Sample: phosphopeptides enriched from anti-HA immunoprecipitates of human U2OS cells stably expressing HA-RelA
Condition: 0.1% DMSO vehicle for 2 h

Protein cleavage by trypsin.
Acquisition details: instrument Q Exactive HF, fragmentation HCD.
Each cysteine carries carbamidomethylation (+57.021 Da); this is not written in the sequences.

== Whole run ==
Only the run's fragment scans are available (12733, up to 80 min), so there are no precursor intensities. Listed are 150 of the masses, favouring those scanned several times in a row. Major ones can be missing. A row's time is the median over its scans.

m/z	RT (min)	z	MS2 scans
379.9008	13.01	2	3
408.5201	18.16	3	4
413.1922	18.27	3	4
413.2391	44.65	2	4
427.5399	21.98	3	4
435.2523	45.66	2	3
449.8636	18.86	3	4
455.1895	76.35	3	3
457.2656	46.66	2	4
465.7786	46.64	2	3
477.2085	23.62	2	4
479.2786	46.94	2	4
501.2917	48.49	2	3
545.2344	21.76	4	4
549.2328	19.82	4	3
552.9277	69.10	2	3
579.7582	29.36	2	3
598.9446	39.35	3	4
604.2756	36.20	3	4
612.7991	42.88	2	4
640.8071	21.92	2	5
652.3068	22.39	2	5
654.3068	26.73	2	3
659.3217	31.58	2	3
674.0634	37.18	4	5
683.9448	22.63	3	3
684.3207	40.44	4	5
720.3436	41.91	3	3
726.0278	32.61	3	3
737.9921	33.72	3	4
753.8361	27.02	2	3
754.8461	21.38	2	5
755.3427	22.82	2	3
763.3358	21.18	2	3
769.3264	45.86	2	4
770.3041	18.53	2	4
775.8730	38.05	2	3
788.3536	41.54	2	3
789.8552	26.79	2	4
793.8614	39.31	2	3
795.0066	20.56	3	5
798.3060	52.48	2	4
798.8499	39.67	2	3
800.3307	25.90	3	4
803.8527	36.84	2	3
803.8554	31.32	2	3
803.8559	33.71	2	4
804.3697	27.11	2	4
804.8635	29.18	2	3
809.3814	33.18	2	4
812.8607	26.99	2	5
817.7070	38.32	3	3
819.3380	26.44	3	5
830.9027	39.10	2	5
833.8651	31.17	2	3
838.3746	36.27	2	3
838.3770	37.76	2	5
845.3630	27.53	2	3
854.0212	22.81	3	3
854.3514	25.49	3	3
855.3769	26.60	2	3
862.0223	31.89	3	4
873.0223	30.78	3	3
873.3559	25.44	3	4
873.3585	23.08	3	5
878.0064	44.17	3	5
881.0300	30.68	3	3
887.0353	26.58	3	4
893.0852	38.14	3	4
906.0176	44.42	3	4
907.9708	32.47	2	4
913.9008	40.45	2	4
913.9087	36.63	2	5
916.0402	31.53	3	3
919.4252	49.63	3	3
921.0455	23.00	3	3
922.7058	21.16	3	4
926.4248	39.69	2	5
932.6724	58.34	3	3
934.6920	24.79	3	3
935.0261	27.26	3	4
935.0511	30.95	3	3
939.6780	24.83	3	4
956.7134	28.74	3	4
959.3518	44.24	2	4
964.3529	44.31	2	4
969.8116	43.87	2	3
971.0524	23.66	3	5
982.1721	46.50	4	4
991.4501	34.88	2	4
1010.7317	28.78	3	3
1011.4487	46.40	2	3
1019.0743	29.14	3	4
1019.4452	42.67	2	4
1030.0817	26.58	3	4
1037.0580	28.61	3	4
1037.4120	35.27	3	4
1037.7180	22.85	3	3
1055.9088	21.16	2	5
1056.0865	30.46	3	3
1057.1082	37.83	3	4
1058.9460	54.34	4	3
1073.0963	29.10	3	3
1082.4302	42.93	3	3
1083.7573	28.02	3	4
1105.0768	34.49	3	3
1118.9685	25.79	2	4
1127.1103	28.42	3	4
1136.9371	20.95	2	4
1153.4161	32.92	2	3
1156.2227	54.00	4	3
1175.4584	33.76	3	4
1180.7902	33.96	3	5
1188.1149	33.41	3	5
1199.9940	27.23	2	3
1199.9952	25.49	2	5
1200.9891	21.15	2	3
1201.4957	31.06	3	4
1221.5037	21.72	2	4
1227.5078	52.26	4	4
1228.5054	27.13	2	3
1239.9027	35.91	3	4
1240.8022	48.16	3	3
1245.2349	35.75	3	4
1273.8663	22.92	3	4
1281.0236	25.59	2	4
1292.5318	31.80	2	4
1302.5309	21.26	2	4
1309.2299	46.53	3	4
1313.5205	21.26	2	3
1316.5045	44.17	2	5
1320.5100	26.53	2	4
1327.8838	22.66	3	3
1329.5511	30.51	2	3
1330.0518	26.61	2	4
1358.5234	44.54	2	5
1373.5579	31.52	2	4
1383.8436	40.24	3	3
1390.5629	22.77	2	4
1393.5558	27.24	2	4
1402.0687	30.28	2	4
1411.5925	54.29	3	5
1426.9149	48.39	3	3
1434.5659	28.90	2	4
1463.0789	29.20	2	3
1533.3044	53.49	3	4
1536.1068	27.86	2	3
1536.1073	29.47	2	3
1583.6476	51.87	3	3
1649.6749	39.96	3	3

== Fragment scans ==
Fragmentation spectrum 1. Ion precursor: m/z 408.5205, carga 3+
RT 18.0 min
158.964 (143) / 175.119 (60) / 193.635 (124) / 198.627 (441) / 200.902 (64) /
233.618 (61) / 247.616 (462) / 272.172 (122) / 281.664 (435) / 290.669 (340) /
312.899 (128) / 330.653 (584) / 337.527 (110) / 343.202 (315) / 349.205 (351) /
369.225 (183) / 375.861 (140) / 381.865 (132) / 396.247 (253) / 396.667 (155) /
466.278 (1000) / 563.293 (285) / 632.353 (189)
Candidate sequences:
* RRT(+79.97)PS(+79.97)PPPR (prob. 0.99)
Fragment ions: y1 at 175.12; b3-H3PO4++ at 198.63; b3++ at 247.62; y2 at 272.17; b5-H3PO4++ at 330.65; y3 at 369.23; precursor-H3PO4+++ at 375.86; b3-H3PO4 at 396.25; y4 at 466.28; y6-H3PO4 at 632.35

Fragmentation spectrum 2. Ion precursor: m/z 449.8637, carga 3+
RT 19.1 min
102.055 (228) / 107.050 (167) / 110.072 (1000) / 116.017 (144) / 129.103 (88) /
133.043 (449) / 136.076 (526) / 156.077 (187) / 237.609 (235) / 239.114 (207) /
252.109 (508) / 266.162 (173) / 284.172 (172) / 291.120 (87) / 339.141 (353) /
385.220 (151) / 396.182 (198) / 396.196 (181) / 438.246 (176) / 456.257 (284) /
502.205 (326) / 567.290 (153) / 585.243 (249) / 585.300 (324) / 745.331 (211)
Candidate sequences:
* HNSYTCEATHK (prob. 0.99)
Fragment ions: E immonium at 102.06; H immonium at 110.07; y1-H2O at 129.10; C(cam) immonium at 133.04; Y immonium at 136.08; int. TH at 239.11; b2 at 252.11; y2-H2O at 266.16; y2 at 284.17; b3 at 339.14; y3 at 385.22; y4-H2O at 438.25; y4 at 456.26; b4 at 502.21; y5-H2O at 567.29; b5-H2O at 585.24; y5 at 585.30; y6 at 745.33

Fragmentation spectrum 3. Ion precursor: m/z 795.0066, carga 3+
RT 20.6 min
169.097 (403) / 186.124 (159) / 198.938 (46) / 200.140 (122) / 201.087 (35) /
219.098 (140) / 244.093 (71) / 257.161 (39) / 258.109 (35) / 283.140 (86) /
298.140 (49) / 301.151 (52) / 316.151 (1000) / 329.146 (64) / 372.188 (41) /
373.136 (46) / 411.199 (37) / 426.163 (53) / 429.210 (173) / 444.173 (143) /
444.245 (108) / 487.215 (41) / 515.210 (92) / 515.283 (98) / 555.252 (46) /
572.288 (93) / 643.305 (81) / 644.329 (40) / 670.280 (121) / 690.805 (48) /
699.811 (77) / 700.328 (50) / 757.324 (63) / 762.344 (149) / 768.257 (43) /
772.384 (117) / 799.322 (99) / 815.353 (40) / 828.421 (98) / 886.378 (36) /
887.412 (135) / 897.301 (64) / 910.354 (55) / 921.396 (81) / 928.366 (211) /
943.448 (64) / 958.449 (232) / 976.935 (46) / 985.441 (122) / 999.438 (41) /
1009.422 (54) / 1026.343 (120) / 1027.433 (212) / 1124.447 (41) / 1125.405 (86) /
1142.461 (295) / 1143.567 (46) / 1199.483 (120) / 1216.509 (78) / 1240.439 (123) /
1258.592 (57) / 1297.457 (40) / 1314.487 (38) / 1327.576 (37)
Candidate sequences:
* KGAGDGS(+79.97)DEEVDGKADGAEAKPAE (prob. 0.99)
Fragment ions: b2-NH3 at 169.10; b2 at 186.12; int. KA at 200.14; y2-H2O at 201.09; y2 at 219.10; int. AGD at 244.09; b3 at 257.16; int. GAE at 258.11; y3-H2O at 298.14; int. DGK at 301.15; y3 at 316.15; int. GAEA at 329.15; int. DGKA at 372.19; int. DGAE at 373.14; b5-H2O at 411.20; b5 at 429.21; y4 at 444.25; y5 at 515.28; b7-H3PO4 at 555.25; y12++ at 572.29; y6 at 644.33; b8-H3PO4 at 670.28; b15-H3PO4++ at 699.81; b16-H3PO4++ at 757.32; precursor-H3PO4+++ at 762.34; b8 at 768.26; y8 at 772.38; b9-H3PO4 at 799.32; y9 at 887.41; b9 at 897.30; b20-H3PO4++ at 921.40; b10-H3PO4 at 928.37; y10 at 958.45; b21-H3PO4++ at 985.44; b10 at 1026.34; b11-H3PO4 at 1027.43; b11 at 1125.41; b12-H3PO4 at 1142.46; y12 at 1143.57; b13-H3PO4 at 1199.48; b12 at 1240.44; y13 at 1258.59; b13 at 1297.46; b14-H3PO4 at 1327.58

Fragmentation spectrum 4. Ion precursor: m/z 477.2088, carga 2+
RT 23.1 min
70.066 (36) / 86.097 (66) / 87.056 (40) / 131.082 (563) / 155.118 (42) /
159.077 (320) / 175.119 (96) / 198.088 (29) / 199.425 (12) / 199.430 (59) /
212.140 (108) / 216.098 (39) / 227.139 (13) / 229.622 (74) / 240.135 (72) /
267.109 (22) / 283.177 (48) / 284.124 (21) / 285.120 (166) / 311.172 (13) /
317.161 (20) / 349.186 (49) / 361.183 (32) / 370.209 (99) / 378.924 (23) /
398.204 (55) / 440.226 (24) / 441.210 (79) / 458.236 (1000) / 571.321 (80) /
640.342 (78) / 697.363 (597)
Candidate sequences:
* SAGS(+79.97)IPGER (prob. 0.99)
Fragment ions: P immonium at 70.07; L/I immonium at 86.10; a2 at 131.08; b2 at 159.08; y1 at 175.12; b3-H2O at 198.09; b3 at 216.10; y4++ at 229.62; int. PGE at 284.12; b4-H3PO4 at 285.12; y7-H3PO4++ at 349.19; y3 at 361.18; b5-H3PO4 at 398.20; y4-H2O at 440.23; y4-NH3 at 441.21; y4 at 458.24; y5 at 571.32; y6-H3PO4 at 640.34; y7-H3PO4 at 697.36

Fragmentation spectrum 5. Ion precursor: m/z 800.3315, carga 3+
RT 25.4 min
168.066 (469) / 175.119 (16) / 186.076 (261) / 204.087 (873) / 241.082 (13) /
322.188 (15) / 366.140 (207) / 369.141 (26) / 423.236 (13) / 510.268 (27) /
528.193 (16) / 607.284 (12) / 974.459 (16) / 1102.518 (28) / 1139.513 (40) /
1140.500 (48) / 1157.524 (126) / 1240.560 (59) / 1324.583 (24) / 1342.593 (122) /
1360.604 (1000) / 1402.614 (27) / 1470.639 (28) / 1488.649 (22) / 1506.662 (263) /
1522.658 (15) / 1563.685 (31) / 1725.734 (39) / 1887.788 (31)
Candidate sequences:
* EEQFN(+1241.45)STFR (prob. 0.90)
Fragment ions: HexNAc-2H2O oxonium at 168.07; y1 at 175.12; HexNAc-H2O oxonium at 186.08; HexNAc oxonium at 204.09; b2-H2O at 241.08; y2 at 322.19; HexHexNAc oxonium at 366.14; b3-H2O at 369.14; y3 at 423.24; y4 at 510.27; Hex2HexNAc oxonium at 528.19; y5-NH3 at 607.28; Y0 at 1157.52; Y1 at 1360.60; Y1+Fuc at 1506.66; Y2 at 1563.69; Y3 at 1725.73; Y4 at 1887.79

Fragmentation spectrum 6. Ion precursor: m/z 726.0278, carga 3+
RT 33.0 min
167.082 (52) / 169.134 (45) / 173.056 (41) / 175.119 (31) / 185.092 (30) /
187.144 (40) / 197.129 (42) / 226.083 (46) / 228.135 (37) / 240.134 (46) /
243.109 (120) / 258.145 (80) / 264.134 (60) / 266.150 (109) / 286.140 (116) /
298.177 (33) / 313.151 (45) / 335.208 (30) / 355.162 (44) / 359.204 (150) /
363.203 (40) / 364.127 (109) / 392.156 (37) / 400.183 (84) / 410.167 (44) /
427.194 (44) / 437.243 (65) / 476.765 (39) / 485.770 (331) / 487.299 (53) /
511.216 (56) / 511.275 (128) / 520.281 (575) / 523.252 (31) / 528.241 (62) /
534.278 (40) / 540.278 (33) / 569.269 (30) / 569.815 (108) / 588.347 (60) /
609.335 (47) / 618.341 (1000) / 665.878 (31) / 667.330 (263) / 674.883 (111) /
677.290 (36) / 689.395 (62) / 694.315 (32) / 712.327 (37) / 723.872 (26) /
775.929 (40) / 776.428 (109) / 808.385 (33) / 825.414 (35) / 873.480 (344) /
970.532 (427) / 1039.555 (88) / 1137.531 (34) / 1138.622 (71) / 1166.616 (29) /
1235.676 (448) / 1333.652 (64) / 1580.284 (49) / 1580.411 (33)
Candidate sequences:
* DGLNQTTIPVS(+79.97)PPSTTKPSR (prob. 0.99)
Fragment ions: int. PS-H2O at 167.08; int. PV-CO at 169.13; b2 at 173.06; y1 at 175.12; int. PS at 185.09; int. PV at 197.13; int. LN at 228.14; int. NQ at 243.11; a3 at 258.15; b3 at 286.14; y3 at 359.20; int. PVS(+79.97) at 364.13; b4 at 400.18; y8++ at 437.24; y9-H2O++ at 476.77; y9++ at 485.77; y4 at 487.30; b5-NH3 at 511.22; y10-H3PO4++ at 520.28; b5 at 528.24; y10++ at 569.27; y11-H3PO4++ at 569.82; y5 at 588.35; y12-H3PO4++ at 618.34; y12++ at 667.33; y13-H3PO4++ at 674.88; y6 at 689.40; b7-H2O at 712.33; y13++ at 723.87; y15-H3PO4++ at 775.93; y7 at 776.43; b8-H2O at 825.41; y8 at 873.48; y9 at 970.53; y10 at 1137.53; y11-H3PO4 at 1138.62; y12-H3PO4 at 1235.68; y12 at 1333.65

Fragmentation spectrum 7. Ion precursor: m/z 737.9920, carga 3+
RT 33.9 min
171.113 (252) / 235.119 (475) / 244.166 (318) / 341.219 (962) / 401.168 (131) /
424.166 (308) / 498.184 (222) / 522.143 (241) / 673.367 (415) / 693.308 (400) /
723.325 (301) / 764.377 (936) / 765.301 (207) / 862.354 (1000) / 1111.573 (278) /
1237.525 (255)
Candidate sequences:
* LGDDNLCNTPHLPPCS(+79.97)PPK (prob. 0.90)
Fragment ions: b2 at 171.11; int. PH at 235.12; y2 at 244.17; y3 at 341.22; b4 at 401.17; b5-NH3 at 498.18; int. PPCS(+79.97) at 522.14; y7-H3PO4 at 764.38; y6 at 765.30; y7 at 862.35; y10-H3PO4 at 1111.57; b11 at 1237.53

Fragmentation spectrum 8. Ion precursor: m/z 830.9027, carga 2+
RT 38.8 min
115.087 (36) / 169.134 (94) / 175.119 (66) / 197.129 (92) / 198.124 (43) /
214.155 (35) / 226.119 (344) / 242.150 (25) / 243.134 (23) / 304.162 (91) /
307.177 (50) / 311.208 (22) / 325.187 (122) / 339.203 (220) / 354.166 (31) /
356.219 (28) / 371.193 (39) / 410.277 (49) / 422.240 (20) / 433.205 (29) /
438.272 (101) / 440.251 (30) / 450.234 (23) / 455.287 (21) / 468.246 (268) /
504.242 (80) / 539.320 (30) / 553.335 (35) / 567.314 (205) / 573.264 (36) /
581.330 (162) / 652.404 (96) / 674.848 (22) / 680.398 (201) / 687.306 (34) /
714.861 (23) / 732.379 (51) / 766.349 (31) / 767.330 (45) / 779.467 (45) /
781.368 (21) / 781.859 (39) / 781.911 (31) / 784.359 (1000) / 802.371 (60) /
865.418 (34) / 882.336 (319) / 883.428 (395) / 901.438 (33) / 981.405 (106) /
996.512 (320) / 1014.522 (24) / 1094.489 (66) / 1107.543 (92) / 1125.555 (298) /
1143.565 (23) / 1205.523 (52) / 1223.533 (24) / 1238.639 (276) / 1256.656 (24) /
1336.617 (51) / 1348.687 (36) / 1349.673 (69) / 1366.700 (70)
Candidate sequences:
* VPQLEIVPNS(+79.97)AEER (prob. 0.99)
Fragment ions: a2 at 169.13; y1 at 175.12; b2 at 197.13; int. PQ-CO at 198.12; int. QL-CO at 214.16; int. PQ at 226.12; int. QL at 242.15; int. LE at 243.13; y2 at 304.16; b3-H2O at 307.18; b3 at 325.19; int. PQL at 339.20; int. LEI at 356.22; int. QLE at 371.19; a4 at 410.28; y3 at 433.21; b4 at 438.27; int. LEIV at 455.29; int. PQLE at 468.25; y4 at 504.24; a5 at 539.32; b5 at 567.31; y5-H3PO4 at 573.26; int. PQLEI at 581.33; a6 at 652.40; b6 at 680.40; y6-H3PO4 at 687.31; y13-H3PO4++ at 732.38; b7 at 779.47; y13++ at 781.37; precursor-H3PO4++ at 781.91; y7-H3PO4 at 784.36; y7 at 882.34; y8-H3PO4 at 883.43; y8 at 981.41; y9-H3PO4 at 996.51; y9 at 1094.49; y10-H3PO4 at 1125.56; y10-H2O at 1205.52; y10 at 1223.53; y11-H3PO4 at 1238.64; y11 at 1336.62; y12-H3PO4 at 1366.70

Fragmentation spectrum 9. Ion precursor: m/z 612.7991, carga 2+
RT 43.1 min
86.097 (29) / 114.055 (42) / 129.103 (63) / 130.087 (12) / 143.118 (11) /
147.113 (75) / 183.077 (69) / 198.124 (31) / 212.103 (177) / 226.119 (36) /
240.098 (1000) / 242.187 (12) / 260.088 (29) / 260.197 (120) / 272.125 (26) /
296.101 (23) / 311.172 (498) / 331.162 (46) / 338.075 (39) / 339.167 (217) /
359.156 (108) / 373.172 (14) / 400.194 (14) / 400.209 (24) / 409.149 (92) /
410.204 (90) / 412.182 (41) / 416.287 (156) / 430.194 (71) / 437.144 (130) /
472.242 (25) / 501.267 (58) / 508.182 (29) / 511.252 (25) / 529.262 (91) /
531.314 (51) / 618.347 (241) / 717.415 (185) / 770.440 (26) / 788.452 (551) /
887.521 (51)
Candidate sequences:
* (+42.01)-AS(+79.97)GVAVSDGVIK (prob. 0.99)
Fragment ions: L/I immonium at 86.10; b1 at 114.06; y1-H2O at 129.10; y1-NH3 at 130.09; y1 at 147.11; b2-H3PO4 at 183.08; b3-H3PO4 at 240.10; y2-H2O at 242.19; int. SDG at 260.09; y2 at 260.20; int. DGV at 272.13; b3 at 338.08; b4-H3PO4 at 339.17; int. VSDG at 359.16; int. AVSD at 373.17; a4 at 409.15; b5-H3PO4 at 410.20; y4 at 416.29; b4 at 437.14; b5 at 508.18; y5 at 531.31; y6 at 618.35; y7 at 717.42; y8-H2O at 770.44; y8 at 788.45; y9 at 887.52

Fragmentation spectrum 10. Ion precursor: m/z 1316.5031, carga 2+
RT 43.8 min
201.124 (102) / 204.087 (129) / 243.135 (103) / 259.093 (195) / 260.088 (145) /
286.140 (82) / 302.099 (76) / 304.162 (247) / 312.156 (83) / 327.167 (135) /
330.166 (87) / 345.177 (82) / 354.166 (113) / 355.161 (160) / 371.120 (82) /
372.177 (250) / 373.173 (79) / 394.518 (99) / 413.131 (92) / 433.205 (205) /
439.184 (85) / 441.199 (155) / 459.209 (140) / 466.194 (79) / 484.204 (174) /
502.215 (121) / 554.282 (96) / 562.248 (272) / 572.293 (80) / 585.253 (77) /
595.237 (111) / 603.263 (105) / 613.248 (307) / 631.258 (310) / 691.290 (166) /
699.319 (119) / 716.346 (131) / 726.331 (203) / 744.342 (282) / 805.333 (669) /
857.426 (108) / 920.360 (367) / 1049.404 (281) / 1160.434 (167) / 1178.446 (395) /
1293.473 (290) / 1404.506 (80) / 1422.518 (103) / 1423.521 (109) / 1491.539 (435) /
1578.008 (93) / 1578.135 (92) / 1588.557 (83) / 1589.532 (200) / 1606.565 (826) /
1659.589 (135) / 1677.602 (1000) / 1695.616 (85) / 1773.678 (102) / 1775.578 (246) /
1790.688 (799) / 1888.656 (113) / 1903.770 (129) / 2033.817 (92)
Candidate sequences:
* GDSIEEILADS(+79.97)EDEEDNEEEER (prob. 0.99)
Fragment ions: int. SI at 201.12; int. IE at 243.14; int. EE at 259.09; b3 at 260.09; y2 at 304.16; int. SIE-H2O at 312.16; int. SIE at 330.17; a4 at 345.18; int. IEE-H2O at 354.17; b4-H2O at 355.16; int. IEE at 372.18; b4 at 373.17; y3 at 433.21; int. SIEE at 459.21; b5-H2O at 484.20; b5 at 502.22; y4 at 562.25; a6 at 603.26; b6-H2O at 613.25; b6 at 631.26; y5 at 691.29; a7 at 716.35; b7-H2O at 726.33; b7 at 744.34; y6 at 805.33; b8 at 857.43; y7 at 920.36; y8 at 1049.40; y9-H2O at 1160.43; y9 at 1178.45; y10 at 1293.47; y11-H2O at 1404.51; y11 at 1422.52; y11 13C at 1423.52; y12-H3PO4 at 1491.54; y13-H3PO4 at 1606.57; y14-H3PO4 at 1677.60; y14 at 1775.58; y15-H3PO4 at 1790.69; y15 at 1888.66; y16-H3PO4 at 1903.77

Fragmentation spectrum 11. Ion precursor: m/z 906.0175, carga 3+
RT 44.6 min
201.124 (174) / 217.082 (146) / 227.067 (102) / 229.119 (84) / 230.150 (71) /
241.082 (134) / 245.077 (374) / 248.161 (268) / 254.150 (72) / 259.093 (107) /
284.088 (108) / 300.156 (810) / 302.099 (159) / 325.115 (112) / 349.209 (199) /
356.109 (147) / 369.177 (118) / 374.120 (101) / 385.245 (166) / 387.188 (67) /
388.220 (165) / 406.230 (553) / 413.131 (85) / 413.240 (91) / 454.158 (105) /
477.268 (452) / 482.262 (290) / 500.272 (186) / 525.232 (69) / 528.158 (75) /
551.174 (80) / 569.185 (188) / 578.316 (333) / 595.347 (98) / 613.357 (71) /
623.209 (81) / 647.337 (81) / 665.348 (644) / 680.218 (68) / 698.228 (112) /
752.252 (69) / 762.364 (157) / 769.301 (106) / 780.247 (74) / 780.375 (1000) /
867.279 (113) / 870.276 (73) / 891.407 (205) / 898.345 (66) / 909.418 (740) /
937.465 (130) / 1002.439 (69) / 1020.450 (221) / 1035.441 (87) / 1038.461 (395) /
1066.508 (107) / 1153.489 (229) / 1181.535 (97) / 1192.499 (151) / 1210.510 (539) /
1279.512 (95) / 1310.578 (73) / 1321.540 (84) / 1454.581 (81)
Candidate sequences:
* ALDISLS(+79.97)S(+79.97)GEEDEGDEEDSTAGTTK (prob. 0.98)
Fragment ions: int. IS at 201.12; int. ED-CO at 217.08; int. ED-H2O at 227.07; int. LD at 229.12; y2-H2O at 230.15; int. EE-H2O at 241.08; int. ED at 245.08; y2 at 248.16; int. EE at 259.09; int. DEG-H2O at 284.09; b3 at 300.16; int. DEG at 302.10; y3 at 349.21; int. EED-H2O at 356.11; int. EED at 374.12; a4 at 385.25; y4-H2O at 388.22; y4 at 406.23; b4 at 413.24; y5 at 477.27; b5-H2O at 482.26; b5 at 500.27; y6 at 578.32; b6-H2O at 595.35; b6 at 613.36; y7-H2O at 647.34; y7 at 665.35; y8-H2O at 762.36; y8 at 780.38; y9-H2O at 891.41; y9 at 909.42; y10-H2O at 1020.45; b10-H3PO4 at 1035.44; y10 at 1038.46; y11 at 1153.49; y12-H2O at 1192.50; y12 at 1210.51; b12-H3PO4 at 1279.51; y13-H2O at 1321.54; y14 at 1454.58

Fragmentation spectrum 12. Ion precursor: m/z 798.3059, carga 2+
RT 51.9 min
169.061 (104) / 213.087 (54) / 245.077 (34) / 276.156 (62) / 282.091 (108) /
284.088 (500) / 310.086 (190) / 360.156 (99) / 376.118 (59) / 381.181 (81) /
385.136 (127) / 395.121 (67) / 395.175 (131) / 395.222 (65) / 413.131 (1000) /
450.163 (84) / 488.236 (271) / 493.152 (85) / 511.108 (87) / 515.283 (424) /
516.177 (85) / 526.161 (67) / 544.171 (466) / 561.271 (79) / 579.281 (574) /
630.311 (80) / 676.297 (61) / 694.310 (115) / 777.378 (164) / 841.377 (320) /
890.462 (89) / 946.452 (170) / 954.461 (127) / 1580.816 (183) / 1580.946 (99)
Candidate sequences:
* (+42.01)-S(+79.97)GDEMIFDPTM(+15.99)SK (prob. 0.99)
Fragment ions: b2-H3PO4 at 169.06; int. DP at 213.09; int. DE at 245.08; b3-H3PO4 at 284.09; int. FDP at 360.16; int. DEM at 376.12; y3 at 381.18; b4-H3PO4 at 413.13; b4 at 511.11; y5-CH4SO at 515.28; b5-H3PO4 at 544.17; y5-H2O at 561.27; y5 at 579.28; y6-CH4SO at 630.31; y6-H2O at 676.30; y6 at 694.31; y7-CH4SO at 777.38; y7 at 841.38; y8-CH4SO at 890.46; y8 at 954.46

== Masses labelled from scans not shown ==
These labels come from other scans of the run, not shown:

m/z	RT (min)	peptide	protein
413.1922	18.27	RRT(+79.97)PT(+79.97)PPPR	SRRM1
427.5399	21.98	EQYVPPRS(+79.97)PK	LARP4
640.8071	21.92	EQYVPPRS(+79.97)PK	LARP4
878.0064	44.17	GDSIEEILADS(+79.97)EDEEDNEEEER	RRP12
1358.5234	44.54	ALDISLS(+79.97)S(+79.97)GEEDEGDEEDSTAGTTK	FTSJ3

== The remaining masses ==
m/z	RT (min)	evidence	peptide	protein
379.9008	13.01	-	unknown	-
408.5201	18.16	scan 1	RRT(+79.97)PS(+79.97)PPPR	SRRM1
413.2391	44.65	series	likely a PEG-type polymer or detergent, one of a series 44.026 Da apart in neutral mass	-
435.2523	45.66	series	likely a PEG-type polymer or detergent, one of a series 44.026 Da apart in neutral mass	-
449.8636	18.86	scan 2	HNSYTCEATHK	-
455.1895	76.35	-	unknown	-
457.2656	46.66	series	likely a PEG-type polymer or detergent, one of a series 44.026 Da apart in neutral mass	-
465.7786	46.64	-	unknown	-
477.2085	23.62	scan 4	SAGS(+79.97)IPGER	RELA
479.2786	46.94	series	likely a PEG-type polymer or detergent, one of a series 44.026 Da apart in neutral mass	-
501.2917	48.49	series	likely a PEG-type polymer or detergent, one of a series 44.026 Da apart in neutral mass	-
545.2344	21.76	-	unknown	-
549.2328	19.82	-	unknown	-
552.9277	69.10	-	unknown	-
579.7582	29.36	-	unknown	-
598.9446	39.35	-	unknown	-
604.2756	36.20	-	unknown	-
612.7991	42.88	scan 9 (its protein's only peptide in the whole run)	(+42.01)-AS(+79.97)GVAVSDGVIK	CFL1 (rests on one peptide)
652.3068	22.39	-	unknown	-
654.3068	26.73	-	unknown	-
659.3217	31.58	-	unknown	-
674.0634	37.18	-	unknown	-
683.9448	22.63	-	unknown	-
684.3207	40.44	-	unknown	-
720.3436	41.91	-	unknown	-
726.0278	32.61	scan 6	DGLNQTTIPVS(+79.97)PPSTTKPSR	LARP4
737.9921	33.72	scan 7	LGDDNLCNTPHLPPCS(+79.97)PPK	CDC6
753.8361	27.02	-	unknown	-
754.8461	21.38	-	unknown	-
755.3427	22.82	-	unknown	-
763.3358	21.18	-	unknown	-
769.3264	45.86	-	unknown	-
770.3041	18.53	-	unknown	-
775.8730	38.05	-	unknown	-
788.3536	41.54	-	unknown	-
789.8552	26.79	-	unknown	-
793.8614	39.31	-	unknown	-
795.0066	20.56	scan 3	KGAGDGS(+79.97)DEEVDGKADGAEAKPAE	MYH9
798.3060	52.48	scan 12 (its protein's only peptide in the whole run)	(+42.01)-S(+79.97)GDEMIFDPTM(+15.99)SK	EIF2S2 (rests on one peptide)
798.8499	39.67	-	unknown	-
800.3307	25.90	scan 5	EEQFN(+1241.45)STFR	-
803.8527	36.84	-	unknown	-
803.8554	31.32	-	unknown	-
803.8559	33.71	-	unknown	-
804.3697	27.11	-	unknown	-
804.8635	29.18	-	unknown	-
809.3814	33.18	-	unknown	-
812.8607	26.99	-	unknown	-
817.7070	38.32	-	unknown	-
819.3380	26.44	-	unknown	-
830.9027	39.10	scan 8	VPQLEIVPNS(+79.97)AEER	CSN1S1 of Bos taurus, a contaminant
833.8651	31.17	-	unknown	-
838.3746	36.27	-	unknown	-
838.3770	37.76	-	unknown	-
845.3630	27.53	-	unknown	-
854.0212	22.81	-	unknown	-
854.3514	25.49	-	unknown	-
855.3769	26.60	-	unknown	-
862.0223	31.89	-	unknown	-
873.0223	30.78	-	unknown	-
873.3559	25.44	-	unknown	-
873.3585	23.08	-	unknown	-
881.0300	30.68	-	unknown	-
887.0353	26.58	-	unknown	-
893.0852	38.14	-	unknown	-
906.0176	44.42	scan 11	ALDISLS(+79.97)S(+79.97)GEEDEGDEEDSTAGTTK	FTSJ3
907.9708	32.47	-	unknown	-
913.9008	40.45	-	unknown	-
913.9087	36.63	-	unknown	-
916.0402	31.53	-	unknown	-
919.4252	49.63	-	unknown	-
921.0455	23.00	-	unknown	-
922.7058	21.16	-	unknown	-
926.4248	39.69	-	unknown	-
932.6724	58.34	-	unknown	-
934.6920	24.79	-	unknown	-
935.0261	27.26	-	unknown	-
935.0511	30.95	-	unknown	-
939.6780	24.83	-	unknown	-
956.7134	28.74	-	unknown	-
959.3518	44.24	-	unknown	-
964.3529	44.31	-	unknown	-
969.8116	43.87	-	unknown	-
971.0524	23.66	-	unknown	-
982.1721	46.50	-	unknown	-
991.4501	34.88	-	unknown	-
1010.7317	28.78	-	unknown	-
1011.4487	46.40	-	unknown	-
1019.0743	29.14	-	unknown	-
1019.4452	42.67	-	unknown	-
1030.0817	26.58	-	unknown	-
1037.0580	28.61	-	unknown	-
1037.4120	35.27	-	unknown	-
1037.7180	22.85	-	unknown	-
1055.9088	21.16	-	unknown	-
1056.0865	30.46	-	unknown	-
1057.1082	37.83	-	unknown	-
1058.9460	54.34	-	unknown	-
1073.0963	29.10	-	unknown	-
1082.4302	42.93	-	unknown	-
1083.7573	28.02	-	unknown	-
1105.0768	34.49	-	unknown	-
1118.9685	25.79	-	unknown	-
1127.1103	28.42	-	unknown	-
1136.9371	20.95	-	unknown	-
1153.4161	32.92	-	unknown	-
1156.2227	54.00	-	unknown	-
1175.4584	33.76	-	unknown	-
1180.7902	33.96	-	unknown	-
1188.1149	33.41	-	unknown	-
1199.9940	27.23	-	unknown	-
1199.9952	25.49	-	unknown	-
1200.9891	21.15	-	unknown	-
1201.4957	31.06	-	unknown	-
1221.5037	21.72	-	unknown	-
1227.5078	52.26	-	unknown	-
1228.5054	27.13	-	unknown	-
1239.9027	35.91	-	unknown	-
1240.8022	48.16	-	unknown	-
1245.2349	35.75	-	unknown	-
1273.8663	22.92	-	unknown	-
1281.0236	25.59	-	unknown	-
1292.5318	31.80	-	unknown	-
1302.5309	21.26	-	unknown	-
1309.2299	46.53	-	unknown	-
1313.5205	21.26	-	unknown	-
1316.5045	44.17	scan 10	GDSIEEILADS(+79.97)EDEEDNEEEER	RRP12
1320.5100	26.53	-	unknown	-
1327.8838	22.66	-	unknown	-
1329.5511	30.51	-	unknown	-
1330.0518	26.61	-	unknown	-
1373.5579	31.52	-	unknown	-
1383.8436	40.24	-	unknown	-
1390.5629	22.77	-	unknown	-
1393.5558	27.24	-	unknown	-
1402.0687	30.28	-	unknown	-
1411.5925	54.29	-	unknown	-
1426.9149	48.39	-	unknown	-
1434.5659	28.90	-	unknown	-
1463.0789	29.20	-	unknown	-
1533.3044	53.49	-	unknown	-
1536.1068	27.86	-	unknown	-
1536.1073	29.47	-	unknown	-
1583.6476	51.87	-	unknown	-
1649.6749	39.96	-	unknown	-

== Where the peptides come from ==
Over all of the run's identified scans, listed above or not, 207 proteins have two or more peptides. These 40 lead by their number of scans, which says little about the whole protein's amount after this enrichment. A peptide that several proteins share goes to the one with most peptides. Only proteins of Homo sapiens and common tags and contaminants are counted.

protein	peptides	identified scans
Transcription factor p65 (RELA, Q04206)	12	42
Serine/arginine repetitive matrix protein 1 (SRRM1, Q8IYB3)	15	33
Treacle protein (TCOF1, Q13428)	18	30
pre-rRNA 2'-O-ribose RNA methyltransferase FTSJ3 (FTSJ3, Q8IY81)	8	26
Y-box-binding protein 1 (YBX1, P67809)	7	22
Nuclear factor NF-kappa-B p105 subunit (NFKB1, P19838)	5	22
Alpha-S1-casein (CSN1S1, P02662, Bos taurus), a common contaminant	3	22
Nuclear factor NF-kappa-B p100 subunit (NFKB2, Q00653)	12	19
Breast cancer anti-estrogen resistance protein 3 (BCAR3, O75815)	8	18
ATP-binding cassette sub-family F member 1 (ABCF1, Q8NE71)	6	18
RNA cytosine C(5)-methyltransferase NSUN2 (NSUN2, Q08J23)	5	15
Probable ATP-dependent RNA helicase DDX41 (DDX41, Q9UJV9)	5	14
La-related protein 4 (LARP4, Q71RC2)	3	14
RRP12-like protein (RRP12, Q5JTH9)	3	14
MAP7 domain-containing protein 1 (MAP7D1, Q3KQU3)	11	13
Dolichyl-diphosphooligosaccharide--protein glycosyltransferase subunit STT3B (STT3B, Q8TCJ2)	5	13
NF-kappa-B inhibitor epsilon (NFKBIE, O00221)	4	13
Myosin-9 (MYH9, P35579)	3	13
NF-kappa-B inhibitor beta (NFKBIB, Q15653)	7	12
Alpha-S2-casein (CSN1S2, P02663, Bos taurus), a common contaminant	5	11
Plectin (PLEC, Q15149)	6	10
Oxysterol-binding protein-related protein 3 (OSBPL3, Q9H4L5)	6	10
PHD and RING finger domain-containing protein 1 (PHRF1, Q9P1Y6)	8	9
Inner centromere protein (INCENP, Q9NQS7)	7	9
Breast cancer anti-estrogen resistance protein 1 (BCAR1, P56945)	5	9
Histone H1.4 (H1-4, P10412)	3	9
Rho GTPase-activating protein 23 (ARHGAP23, Q9P227)	7	8
Neuroblast differentiation-associated protein AHNAK (AHNAK, Q09666)	7	8
Vimentin (VIM, P08670)	5	8
Melanoma-associated antigen D2 (MAGED2, Q9UNF1)	5	8
NHS-like protein 3 (NHSL3, Q9P206)	7	7
StAR-related lipid transfer protein 13 (STARD13, Q9Y3M8)	6	7
Protein SON (SON, P18583)	5	7
Unconventional myosin-IXb (MYO9B, Q13459)	4	7
Heat shock protein HSP 90-beta (HSP90AB1, P08238)	4	7
Nuclear mitotic apparatus protein 1 (NUMA1, Q14980)	4	7
Kinesin-like protein KIF18B (KIF18B, Q86Y91)	3	7
Beta-casein (CSN2, P02666, Bos taurus), a common contaminant	3	7
Ras GTPase-activating protein nGAP (RASAL2, Q9UJF2)	6	6
Histone acetyltransferase KAT7 (KAT7, O95251)	5	6